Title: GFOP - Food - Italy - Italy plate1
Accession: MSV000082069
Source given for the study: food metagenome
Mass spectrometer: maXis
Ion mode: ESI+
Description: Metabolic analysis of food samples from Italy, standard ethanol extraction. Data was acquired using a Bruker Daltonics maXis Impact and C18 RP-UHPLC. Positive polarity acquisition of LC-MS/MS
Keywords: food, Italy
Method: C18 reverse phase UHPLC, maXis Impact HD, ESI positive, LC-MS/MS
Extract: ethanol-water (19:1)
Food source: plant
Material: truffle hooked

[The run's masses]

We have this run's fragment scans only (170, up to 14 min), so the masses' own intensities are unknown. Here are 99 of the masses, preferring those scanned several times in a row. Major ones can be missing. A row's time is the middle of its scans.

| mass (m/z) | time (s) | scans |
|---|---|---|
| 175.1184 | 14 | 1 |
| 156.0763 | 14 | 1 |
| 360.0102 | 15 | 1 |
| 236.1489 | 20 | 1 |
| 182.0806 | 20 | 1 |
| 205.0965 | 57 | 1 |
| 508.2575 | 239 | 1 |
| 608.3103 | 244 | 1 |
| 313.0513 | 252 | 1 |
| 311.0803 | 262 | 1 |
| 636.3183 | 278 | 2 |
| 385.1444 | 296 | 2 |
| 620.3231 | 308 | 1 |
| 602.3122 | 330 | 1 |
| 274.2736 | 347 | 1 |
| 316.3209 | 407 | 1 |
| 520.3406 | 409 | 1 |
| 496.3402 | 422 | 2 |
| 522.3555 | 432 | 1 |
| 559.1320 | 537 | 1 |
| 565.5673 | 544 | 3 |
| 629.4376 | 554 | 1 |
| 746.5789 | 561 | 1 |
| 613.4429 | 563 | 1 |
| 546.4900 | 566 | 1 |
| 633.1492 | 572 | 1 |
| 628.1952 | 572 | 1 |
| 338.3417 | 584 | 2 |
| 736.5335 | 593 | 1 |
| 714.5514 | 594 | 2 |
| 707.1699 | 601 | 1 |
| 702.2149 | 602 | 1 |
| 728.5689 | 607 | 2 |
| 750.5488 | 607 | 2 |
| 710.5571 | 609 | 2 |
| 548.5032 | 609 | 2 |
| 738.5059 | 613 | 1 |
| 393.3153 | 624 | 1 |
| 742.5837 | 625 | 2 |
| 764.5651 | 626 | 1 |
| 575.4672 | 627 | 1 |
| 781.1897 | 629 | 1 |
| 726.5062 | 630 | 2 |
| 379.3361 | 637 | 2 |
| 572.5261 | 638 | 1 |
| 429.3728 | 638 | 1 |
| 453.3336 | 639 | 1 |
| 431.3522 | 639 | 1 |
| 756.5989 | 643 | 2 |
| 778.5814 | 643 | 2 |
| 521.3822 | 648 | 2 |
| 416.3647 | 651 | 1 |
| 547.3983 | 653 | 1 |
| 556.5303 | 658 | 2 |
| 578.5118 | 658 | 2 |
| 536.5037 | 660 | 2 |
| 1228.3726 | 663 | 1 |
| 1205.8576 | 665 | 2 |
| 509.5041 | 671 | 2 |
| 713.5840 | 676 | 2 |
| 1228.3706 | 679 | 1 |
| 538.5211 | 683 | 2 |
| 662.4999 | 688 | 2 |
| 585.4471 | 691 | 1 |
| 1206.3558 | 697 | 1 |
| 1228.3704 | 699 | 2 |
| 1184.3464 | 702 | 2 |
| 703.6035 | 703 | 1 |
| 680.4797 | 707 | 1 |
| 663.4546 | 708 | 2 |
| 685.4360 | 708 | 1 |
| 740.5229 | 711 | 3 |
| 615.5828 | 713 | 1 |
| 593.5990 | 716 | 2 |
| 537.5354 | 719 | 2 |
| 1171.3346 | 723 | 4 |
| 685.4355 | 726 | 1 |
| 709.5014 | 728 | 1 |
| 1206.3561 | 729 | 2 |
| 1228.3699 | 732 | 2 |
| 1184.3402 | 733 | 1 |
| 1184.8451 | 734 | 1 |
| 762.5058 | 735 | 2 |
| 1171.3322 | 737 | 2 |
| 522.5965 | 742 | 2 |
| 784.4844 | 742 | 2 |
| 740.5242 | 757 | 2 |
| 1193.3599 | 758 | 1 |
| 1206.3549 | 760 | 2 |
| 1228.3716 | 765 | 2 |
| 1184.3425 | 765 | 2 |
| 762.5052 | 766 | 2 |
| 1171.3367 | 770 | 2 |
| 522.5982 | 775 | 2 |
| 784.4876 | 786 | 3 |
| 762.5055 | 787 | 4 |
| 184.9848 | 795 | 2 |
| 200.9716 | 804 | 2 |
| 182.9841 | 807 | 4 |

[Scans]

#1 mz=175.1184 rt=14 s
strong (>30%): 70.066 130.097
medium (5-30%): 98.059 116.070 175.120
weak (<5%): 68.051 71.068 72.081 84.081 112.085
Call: [M+H]+ of C6H14N4O2, probably Arginine, NC(N)=NCCCC(N)C(=O)O. Likely class: Carboxylic acids and derivatives.
Annotated peaks:
m/z 175.120 precursor
m/z 130.097 C5H12N3O+ loss of CH3NO
m/z 116.070 C5H10NO2+ (*CCCC(N)C(=O)O)
m/z 98.059 C5H8NO+ loss of CH7N3O
m/z 72.081 C4H10N+ loss of C2H5N3O2
m/z 70.066 C4H8N+ loss of C2H7N3O2
Possible structures for C6H14N4O2 [M+H]+ (probability):
0.85 Arginine, NC(N)=NCCCC(N)C(=O)O
0.15 none of these

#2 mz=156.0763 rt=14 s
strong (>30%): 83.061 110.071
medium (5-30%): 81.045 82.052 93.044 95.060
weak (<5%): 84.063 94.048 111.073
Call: Putatively histidine (C6H9N3O2, [M+H]+): O=C(O)C(N)Cc1cnc[nH]1.
Annotated peaks:
m/z 110.071 C5H8N3+ histidine immonium
m/z 95.060 C5H7N2+ loss of CH3NO2
m/z 93.044 C5H5N2+ loss of CH5NO2
m/z 83.061 C4H7N2+ (*Cc1cnc[nH]1)
m/z 81.045 C4H5N2+ (*Cc1cnc[nH]1)

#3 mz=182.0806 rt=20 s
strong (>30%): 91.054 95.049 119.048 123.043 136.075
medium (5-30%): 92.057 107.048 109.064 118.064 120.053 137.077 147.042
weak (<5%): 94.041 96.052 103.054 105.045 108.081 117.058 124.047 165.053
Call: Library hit: Tyrosine; C9H11NO3; [M+H]+; NC(Cc1ccc(O)cc1)C(=O)O.
Annotated peaks:
m/z 165.053 C9H9O3+ loss of NH3
m/z 136.075 C8H10NO+ tyrosine immonium
m/z 123.043 C7H7O2+ loss of C2H5NO
m/z 119.048 C8H7O+ loss of CH5NO2
m/z 118.064 C8H8N+ loss of CH2O2 + H2O
m/z 109.064 C7H9O+ (*Cc1ccc(O)cc1)
m/z 107.048 C7H7O+ hydroxybenzyl
m/z 103.054 C8H7+ loss of CH5NO3
m/z 95.049 C6H7O+ (*c1ccc(O)cc1)
m/z 91.054 C7H7+ benzyl/tropylium

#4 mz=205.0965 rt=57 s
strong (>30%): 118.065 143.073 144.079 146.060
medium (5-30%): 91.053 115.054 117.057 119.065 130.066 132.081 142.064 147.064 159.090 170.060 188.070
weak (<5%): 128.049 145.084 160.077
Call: [M+H]+ of Tryptophan (C11H12N2O2); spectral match. NC(Cc1c[nH]c2ccccc12)C(=O)O.
Annotated peaks:
m/z 188.070 C11H10NO2+ loss of NH3
m/z 170.060 C11H8NO+ loss of H2O + NH3
m/z 159.090 C10H11N2+ tryptophan immonium
m/z 146.060 C9H8NO+ loss of C2H5NO
m/z 144.079 C10H10N+ loss of CH3NO2
m/z 143.073 C10H9N+•
m/z 142.064 C10H8N+ loss of CH5NO2
m/z 132.081 C9H10N+ (*Cc1c[nH]c2ccccc12)
m/z 130.066 C9H8N+ indolylmethyl (quinolinium)
m/z 118.065 C8H8N+ (*c1c[nH]c2ccccc12)
m/z 117.057 C8H7N+•
m/z 115.054 C9H7+ loss of C2H6N2O2
m/z 91.053 C7H7+ loss of C4H6N2O2

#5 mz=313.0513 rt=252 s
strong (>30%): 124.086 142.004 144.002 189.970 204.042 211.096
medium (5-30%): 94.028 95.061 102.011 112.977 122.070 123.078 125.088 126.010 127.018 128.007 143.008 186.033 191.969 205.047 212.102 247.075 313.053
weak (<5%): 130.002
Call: [M+H]+ of C12H13ClN4O2S; best candidate, uncertain: Cc1cc(C)nc(NS(=O)(=O)c2ccc(N)c(Cl)c2)n1. Likely class: Benzene and substituted derivatives.
Annotated peaks:
m/z 313.053 precursor
m/z 247.075 C12H12ClN4+ loss of H2O2S
m/z 211.096 C12H11N4+
m/z 142.004 C6H5ClNO+ loss of C6H9N3OS
m/z 124.086 C6H10N3+ loss of C6H4ClNO2S
m/z 123.078 C6H9N3+•
m/z 95.061 C5H7N2+
m/z 94.028 C5H4NO+
Possible structures for C12H13ClN4O2S [M+H]+ (probability):
0.65 Cc1cc(C)nc(NS(=O)(=O)c2ccc(N)c(Cl)c2)n1
0.05 Cc1cc(C)nc(NS(=O)(=O)c2ccc(N)cc2Cl)n1
0.30 none of these

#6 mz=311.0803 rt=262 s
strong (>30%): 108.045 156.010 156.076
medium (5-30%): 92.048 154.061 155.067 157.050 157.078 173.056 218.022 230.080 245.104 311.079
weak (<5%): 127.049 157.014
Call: [M+H]+ of C12H14N4O4S, probably Sulfadimethoxine, COc1cc(NS(=O)(=O)c2ccc(N)cc2)nc(OC)n1. Likely class: Benzene and substituted derivatives.
Annotated peaks:
m/z 311.079 precursor
m/z 245.104 C12H13N4O2+ loss of H2O2S
m/z 218.022 C6H8N3O4S+ (*S(=O)(=O)Nc1cc(OC)nc(OC)n1)
m/z 173.056 C6H9N2O4+ loss of C6H6N2S
m/z 156.076 C6H10N3O2+ (*Nc1cc(OC)nc(OC)n1)
m/z 154.061 C6H8N3O2+ (*Nc1cc(OC)nc(OC)n1)
m/z 127.049 C5H7N2O2+ loss of C7H8N2O2S
m/z 108.045 C6H6NO+
m/z 92.048 C6H6N+ (*c1ccc(N)cc1)
Possible structures for C12H14N4O4S [M+H]+ (probability):
0.78 Sulfadimethoxine, COc1cc(NS(=O)(=O)c2ccc(N)cc2)nc(OC)n1
0.09 sulphamoprine, COc1cc(OC)nc(NS(=O)(=O)c2ccc(N)cc2)n1
0.05 Sulfadoxine, COc1ncnc(NS(=O)(=O)c2ccc(N)cc2)c1OC
0.08 none of these

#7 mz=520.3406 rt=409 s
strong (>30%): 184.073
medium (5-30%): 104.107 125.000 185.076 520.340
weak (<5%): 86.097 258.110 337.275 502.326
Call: Lipid: LPC 18:2 (C26H50NO7P, [M+H]+). The chain is known only by its carbons and double bonds.
Annotated peaks:
m/z 520.340 precursor
m/z 502.326 C26H49NO6P+ loss of H2O
m/z 184.073 C5H15NO4P+
m/z 125.000 C2H6O4P+
m/z 104.107 C5H14NO+

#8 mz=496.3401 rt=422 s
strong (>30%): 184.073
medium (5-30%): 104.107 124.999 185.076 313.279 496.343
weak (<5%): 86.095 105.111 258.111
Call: Level 3: LPC 16:0 | C24H50NO7P | [M+H]+.
Annotated peaks:
m/z 496.343 precursor
m/z 184.073 C5H15NO4P+
m/z 124.999 C2H6O4P+
m/z 104.107 C5H14NO+
m/z 86.095 C5H12N+

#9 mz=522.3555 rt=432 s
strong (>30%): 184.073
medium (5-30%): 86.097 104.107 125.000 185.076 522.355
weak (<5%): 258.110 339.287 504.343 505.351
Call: lysophosphatidylcholine; LPC 18:1; C26H52NO7P; [M+H]+.
Annotated peaks:
m/z 522.355 precursor
m/z 339.287 C21H39O3+ loss of C5H14NO4P
m/z 184.073 C5H15NO4P+
m/z 125.000 C2H6O4P+
m/z 104.107 C5H14NO+
m/z 86.097 C5H12N+

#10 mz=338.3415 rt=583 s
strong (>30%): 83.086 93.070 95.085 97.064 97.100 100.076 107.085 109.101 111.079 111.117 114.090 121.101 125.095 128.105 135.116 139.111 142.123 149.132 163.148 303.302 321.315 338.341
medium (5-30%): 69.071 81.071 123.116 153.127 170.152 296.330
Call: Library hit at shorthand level: FA 22:1 amide | C22H43NO | [M+H]+.
Annotated peaks:
m/z 338.341 precursor
m/z 321.315 C22H41O+ loss of NH3
m/z 303.302 C22H39+ loss of H2O + NH3
m/z 170.152 C10H20NO+ loss of C12H24
m/z 163.148 C12H19+
m/z 153.127 C10H17O+ loss of C12H27N
m/z 149.132 C11H17+
m/z 142.123 C8H16NO+ loss of C14H28
m/z 139.111 C9H15O+ loss of C13H29N
m/z 135.116 C10H15+
m/z 125.095 C8H13O+
m/z 123.116 C9H15+
m/z 121.101 C9H13+
m/z 114.090 C6H12NO+
m/z 111.117 C8H15+
m/z 111.079 C7H11O+
m/z 109.101 C8H13+
m/z 107.085 C8H11+
m/z 100.076 C5H10NO+
m/z 97.100 C7H13+
m/z 97.064 C6H9O+
m/z 95.085 C7H11+
m/z 93.070 C7H9+
m/z 83.086 C6H11+
m/z 81.071 C6H9+
m/z 69.071 C5H9+

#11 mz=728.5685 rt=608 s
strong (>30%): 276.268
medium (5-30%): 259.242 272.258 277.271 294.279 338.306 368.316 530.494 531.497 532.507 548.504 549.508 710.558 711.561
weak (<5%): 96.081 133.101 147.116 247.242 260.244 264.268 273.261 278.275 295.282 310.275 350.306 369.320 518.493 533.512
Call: [M+H]+ of HexCer 35:2;O3, C41H77NO9.
Annotated peaks:
m/z 710.558 C41H76NO8+ loss of H2O
m/z 548.504 C35H66NO3+ loss of C6H12O6
m/z 532.507 C35H66NO2+ loss of C6H12O7
m/z 530.494 C35H64NO2+ loss of C6H14O7
m/z 368.316 C22H42NO3+
m/z 338.306 C21H40NO2+
m/z 294.279 C19H36NO+
m/z 276.268 C19H34N+
m/z 272.258 C16H34NO2+
m/z 259.242 C19H31+

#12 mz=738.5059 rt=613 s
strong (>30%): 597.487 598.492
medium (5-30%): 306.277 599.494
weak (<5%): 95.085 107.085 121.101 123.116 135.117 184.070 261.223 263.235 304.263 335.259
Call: phosphatidylethanolamine; PE 36:5; C41H72NO8P; [M+H]+.
Annotated peaks:
m/z 597.487 C39H65O4+ loss of C2H8NO4P
m/z 306.277 C20H36NO+

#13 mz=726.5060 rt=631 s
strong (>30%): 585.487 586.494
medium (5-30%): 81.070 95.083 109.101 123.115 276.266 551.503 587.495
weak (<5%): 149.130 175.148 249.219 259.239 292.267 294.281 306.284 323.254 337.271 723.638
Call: phosphatidylethanolamine; PE 35:4; C40H72NO8P; [M+H]+.
Annotated peaks:
m/z 586.494 C34H69NO4P+ loss of C6H4O4
m/z 585.487 C38H65O4+ loss of C2H8NO4P
m/z 551.503 C35H67O4+ loss of C5H6NO4P
m/z 294.281 C19H36NO+
m/z 276.266 C19H34N+
m/z 175.148 C13H19+
m/z 123.115 C9H15+
m/z 109.101 C8H13+
m/z 81.070 C6H9+

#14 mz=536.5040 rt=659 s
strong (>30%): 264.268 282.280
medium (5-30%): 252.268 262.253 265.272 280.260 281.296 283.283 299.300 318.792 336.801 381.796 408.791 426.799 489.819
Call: Fragments are those of a ceramide. Mass fits Cer 18:1;O2/16:1, C34H65NO3, as [M+H]+.
Annotated peaks:
m/z 282.280 C18H36NO+
m/z 264.268 C18H34N+
m/z 262.253 C18H32N+
m/z 252.268 C17H34N+

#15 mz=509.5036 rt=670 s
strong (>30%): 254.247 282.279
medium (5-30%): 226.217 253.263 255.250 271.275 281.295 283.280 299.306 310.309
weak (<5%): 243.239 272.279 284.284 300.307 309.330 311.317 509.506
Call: Tentatively N-[2-(tetradecanoylamino)ethyl]hexadecanamide, CCCCCCCCCCCCCCCC(=O)NCCNC(=O)CCCCCCCCCCCCC or a related isomer (C32H64N2O2, [M+H]+). Likely class: Fatty Acyls.
Annotated peaks:
m/z 509.506 precursor
m/z 310.309 C20H40NO+ loss of C12H25NO
m/z 299.306 C18H39N2O+
m/z 282.279 C18H36NO+
m/z 281.295 C18H37N2+
m/z 271.275 C16H35N2O+
m/z 254.247 C16H32NO+
m/z 253.263 C16H33N2+
m/z 226.217 C14H28NO+

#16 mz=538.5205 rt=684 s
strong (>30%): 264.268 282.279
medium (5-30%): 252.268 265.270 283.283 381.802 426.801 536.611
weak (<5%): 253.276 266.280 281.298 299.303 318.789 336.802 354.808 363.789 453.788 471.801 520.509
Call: [M+H]+ of Cer 18:1;O2/16:0, C34H67NO3 (rule-based lipid annotation).
Annotated peaks:
m/z 520.509 C34H66NO2+ loss of H2O
m/z 282.279 C18H36NO+
m/z 264.268 C18H34N+
m/z 252.268 C17H34N+

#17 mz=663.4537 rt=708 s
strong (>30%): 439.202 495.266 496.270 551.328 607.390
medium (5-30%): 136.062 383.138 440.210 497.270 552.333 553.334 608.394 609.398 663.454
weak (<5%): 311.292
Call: [M+H]+ of Tris(2,4-di-tert-butylphenyl)phosphate (C42H63O4P); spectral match. CC(C)(C)c1ccc(OP(=O)(Oc2ccc(C(C)(C)C)cc2C(C)(C)C)Oc2ccc(C(C)(C)C)cc2C(C)(C)C)c(C(C)(C)C)c1.
Annotated peaks:
m/z 663.454 precursor
m/z 607.390 C38H56O4P+ loss of C4H8
m/z 551.328 C34H48O4P+ loss of C8H16
m/z 495.266 C30H40O4P+ loss of C12H24
m/z 439.202 C26H32O4P+
m/z 383.138 C22H24O4P+

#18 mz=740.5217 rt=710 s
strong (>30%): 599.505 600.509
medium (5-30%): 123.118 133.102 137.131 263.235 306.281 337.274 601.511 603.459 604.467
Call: Lipid: PE 36:4 (C41H74NO8P, [M+H]+).
Annotated peaks:
m/z 599.505 C39H67O4+ loss of C2H8NO4P
m/z 337.274 C21H37O3+
m/z 263.235 C18H31O+
m/z 133.102 C10H13+
m/z 123.118 C9H15+

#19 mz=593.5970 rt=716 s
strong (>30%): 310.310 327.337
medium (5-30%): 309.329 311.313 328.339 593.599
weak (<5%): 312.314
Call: Likely CCCCCCCCCCCCCCCCCC(=O)NCCNC(=O)CCCCCCCCCCCCCCCCC or a close isomer (C38H76N2O2, [M+H]+). Likely class: Fatty Acyls.
Annotated peaks:
m/z 593.599 precursor
m/z 327.337 C20H43N2O+
m/z 310.310 C20H40NO+

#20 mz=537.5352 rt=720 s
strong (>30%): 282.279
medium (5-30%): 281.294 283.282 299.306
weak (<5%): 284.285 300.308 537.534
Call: Tentatively N-[2-(hexadecanoylamino)ethyl]hexadecanamide, CCCCCCCCCCCCCCCC(=O)NCCNC(=O)CCCCCCCCCCCCCCC or a related isomer (C34H68N2O2, [M+H]+). Likely class: Fatty Acyls.
Annotated peaks:
m/z 537.534 precursor
m/z 299.306 C18H39N2O+
m/z 282.279 C18H36NO+
m/z 281.294 C18H37N2+

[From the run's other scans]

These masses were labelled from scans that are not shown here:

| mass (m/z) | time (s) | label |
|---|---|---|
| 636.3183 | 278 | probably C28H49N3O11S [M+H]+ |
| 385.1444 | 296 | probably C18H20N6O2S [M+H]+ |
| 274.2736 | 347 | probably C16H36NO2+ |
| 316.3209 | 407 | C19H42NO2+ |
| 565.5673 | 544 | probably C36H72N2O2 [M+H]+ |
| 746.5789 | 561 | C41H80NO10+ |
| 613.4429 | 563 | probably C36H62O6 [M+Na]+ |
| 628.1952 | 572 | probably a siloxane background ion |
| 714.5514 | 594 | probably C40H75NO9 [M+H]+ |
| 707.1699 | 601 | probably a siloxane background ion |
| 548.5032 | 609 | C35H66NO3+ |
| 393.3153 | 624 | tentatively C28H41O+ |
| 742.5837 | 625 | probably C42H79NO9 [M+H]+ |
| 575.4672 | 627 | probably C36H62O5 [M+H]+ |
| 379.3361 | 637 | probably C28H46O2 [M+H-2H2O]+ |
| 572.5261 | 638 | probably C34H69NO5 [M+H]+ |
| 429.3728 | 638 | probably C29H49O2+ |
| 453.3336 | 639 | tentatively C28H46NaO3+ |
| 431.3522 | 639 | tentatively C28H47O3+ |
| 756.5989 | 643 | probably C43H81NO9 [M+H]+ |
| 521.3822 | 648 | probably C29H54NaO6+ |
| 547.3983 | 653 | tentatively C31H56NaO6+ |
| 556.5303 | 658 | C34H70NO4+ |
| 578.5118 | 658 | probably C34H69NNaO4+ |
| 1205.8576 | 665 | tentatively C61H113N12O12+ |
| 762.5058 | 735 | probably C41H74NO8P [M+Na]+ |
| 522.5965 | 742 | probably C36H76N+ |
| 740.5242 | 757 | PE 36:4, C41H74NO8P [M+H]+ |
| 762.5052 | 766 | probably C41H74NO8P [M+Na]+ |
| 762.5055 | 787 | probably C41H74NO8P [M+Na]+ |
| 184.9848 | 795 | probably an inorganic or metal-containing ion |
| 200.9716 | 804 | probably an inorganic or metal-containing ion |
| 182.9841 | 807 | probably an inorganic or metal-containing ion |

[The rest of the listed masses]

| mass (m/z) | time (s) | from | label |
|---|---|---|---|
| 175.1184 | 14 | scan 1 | likely Arginine, C6H14N4O2 [M+H]+ |
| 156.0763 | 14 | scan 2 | putatively histidine, C6H9N3O2 [M+H]+ |
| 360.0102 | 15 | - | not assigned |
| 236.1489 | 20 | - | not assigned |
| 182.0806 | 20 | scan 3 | putatively Tyrosine, C9H11NO3 [M+H]+ |
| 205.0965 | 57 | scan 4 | putatively Tryptophan, C11H12N2O2 [M+H]+ |
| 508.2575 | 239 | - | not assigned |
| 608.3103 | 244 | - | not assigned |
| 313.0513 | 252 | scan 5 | tentatively Cc1cc(C)nc(NS(=O)(=O)c2ccc(N)c(Cl)c2)n1, C12H13ClN4O2S [M+H]+, often an added standard |
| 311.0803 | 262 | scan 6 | likely Sulfadimethoxine, C12H14N4O4S [M+H]+, often an added standard |
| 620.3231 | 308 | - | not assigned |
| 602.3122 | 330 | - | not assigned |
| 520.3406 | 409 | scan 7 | LPC 18:2, C26H50NO7P [M+H]+ |
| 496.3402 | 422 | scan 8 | LPC 16:0, C24H50NO7P [M+H]+ |
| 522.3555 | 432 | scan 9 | LPC 18:1, C26H52NO7P [M+H]+ |
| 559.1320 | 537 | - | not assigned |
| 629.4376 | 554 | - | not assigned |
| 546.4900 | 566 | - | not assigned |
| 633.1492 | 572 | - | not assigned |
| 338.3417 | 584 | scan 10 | putatively FA 22:1 amide, C22H43NO [M+H]+, usually a lab contaminant |
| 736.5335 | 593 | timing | probably [M+Na]+ of the molecule that gives 714.5514 (C40H75NO9) |
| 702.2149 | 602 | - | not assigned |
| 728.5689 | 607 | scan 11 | HexCer 35:2;O3, C41H77NO9 [M+H]+ |
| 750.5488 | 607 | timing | probably [M+Na]+ of the molecule that gives 728.5689 (HexCer 35:2;O3) |
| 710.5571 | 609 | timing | probably [M+H-H2O]+ of the molecule that gives 728.5689 (HexCer 35:2;O3) |
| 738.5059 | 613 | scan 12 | PE 36:5, C41H72NO8P [M+H]+ |
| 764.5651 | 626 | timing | probably [M+Na]+ of the molecule that gives 742.5837 (C42H79NO9) |
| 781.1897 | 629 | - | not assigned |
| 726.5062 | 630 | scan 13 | PE 35:4, C40H72NO8P [M+H]+ |
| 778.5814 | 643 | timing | probably [M+Na]+ of the molecule that gives 756.5989 (C43H81NO9) |
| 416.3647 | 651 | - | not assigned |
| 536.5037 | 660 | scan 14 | Cer 18:1;O2/16:1, C34H65NO3 [M+H]+ |
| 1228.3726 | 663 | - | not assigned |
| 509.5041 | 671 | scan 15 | tentatively N-[2-(tetradecanoylamino)ethyl]hexadecanamide or an isomer, C32H64N2O2 [M+H]+, usually a lab contaminant |
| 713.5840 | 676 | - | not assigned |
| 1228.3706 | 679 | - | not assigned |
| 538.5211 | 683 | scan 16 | Cer 18:1;O2/16:0, C34H67NO3 [M+H]+ |
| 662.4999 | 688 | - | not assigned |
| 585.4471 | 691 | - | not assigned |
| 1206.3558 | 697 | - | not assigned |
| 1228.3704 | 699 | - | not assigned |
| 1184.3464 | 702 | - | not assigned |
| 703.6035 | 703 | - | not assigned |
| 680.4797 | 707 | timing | probably [M+NH4]+ of the molecule that gives 663.4546 (putatively Tris(2,4-di-tert-butylphenyl)phosphate), usually a lab contaminant |
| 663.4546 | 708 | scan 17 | putatively Tris(2,4-di-tert-butylphenyl)phosphate, C42H63O4P [M+H]+, usually a lab contaminant |
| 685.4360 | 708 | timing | probably [M+Na]+ of the molecule that gives 663.4546 (putatively Tris(2,4-di-tert-butylphenyl)phosphate), usually a lab contaminant |
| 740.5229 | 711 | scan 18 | PE 36:4, C41H74NO8P [M+H]+ |
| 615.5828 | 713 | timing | probably [M+Na]+ of the molecule that gives 593.5990 (C38H76N2O2), usually a lab contaminant |
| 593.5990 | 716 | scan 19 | likely CCCCCCCCCCCCCCCCCC(=O)NCCNC(=O)CCCCCCCCCCCCCCCCC or an isomer, C38H76N2O2 [M+H]+, usually a lab contaminant |
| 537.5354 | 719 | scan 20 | tentatively N-[2-(hexadecanoylamino)ethyl]hexadecanamide or an isomer, C34H68N2O2 [M+H]+, usually a lab contaminant |
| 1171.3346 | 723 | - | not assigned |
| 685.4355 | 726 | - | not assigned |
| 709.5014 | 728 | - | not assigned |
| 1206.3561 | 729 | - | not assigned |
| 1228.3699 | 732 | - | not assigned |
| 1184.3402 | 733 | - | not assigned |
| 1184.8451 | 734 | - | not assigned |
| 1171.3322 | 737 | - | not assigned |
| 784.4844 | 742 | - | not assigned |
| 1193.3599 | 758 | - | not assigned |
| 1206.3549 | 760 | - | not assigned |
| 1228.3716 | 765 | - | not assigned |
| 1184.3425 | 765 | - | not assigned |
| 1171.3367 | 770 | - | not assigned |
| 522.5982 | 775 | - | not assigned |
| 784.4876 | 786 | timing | probably [M+2Na-H]+ of the molecule that gives 762.5055 (C41H74NO8P) |

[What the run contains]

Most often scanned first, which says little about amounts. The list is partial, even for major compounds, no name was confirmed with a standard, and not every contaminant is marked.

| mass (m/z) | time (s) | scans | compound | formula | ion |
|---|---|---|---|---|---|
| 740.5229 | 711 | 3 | PE 36:4 | C41H74NO8P | [M+H]+ |
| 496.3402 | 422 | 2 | LPC 16:0 | C24H50NO7P | [M+H]+ |
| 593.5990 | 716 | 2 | likely CCCCCCCCCCCCCCCCCC(=O)NCCNC(=O)CCCCCCCCCCCCCCCCC or an isomer, usually a lab contaminant | C38H76N2O2 | [M+H]+ |
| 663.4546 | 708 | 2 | putatively Tris(2,4-di-tert-butylphenyl)phosphate, usually a lab contaminant | C42H63O4P | [M+H]+ |
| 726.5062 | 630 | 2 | PE 35:4 | C40H72NO8P | [M+H]+ |
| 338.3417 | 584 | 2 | putatively FA 22:1 amide, usually a lab contaminant | C22H43NO | [M+H]+ |
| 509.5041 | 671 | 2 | tentatively N-[2-(tetradecanoylamino)ethyl]hexadecanamide or an isomer, usually a lab contaminant | C32H64N2O2 | [M+H]+ |
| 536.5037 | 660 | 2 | Cer 18:1;O2/16:1 | C34H65NO3 | [M+H]+ |
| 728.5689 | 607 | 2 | HexCer 35:2;O3 | C41H77NO9 | [M+H]+ |
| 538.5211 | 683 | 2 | Cer 18:1;O2/16:0 | C34H67NO3 | [M+H]+ |
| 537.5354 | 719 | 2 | tentatively N-[2-(hexadecanoylamino)ethyl]hexadecanamide or an isomer, usually a lab contaminant | C34H68N2O2 | [M+H]+ |
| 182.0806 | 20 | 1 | putatively Tyrosine | C9H11NO3 | [M+H]+ |
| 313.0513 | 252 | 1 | tentatively Cc1cc(C)nc(NS(=O)(=O)c2ccc(N)c(Cl)c2)n1, often an added standard | C12H13ClN4O2S | [M+H]+ |
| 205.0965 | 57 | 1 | putatively Tryptophan | C11H12N2O2 | [M+H]+ |
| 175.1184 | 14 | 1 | likely Arginine | C6H14N4O2 | [M+H]+ |
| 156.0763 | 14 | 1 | putatively histidine | C6H9N3O2 | [M+H]+ |
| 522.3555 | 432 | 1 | LPC 18:1 | C26H52NO7P | [M+H]+ |
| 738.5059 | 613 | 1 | PE 36:5 | C41H72NO8P | [M+H]+ |
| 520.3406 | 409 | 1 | LPC 18:2 | C26H50NO7P | [M+H]+ |
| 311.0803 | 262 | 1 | likely Sulfadimethoxine, often an added standard | C12H14N4O4S | [M+H]+ |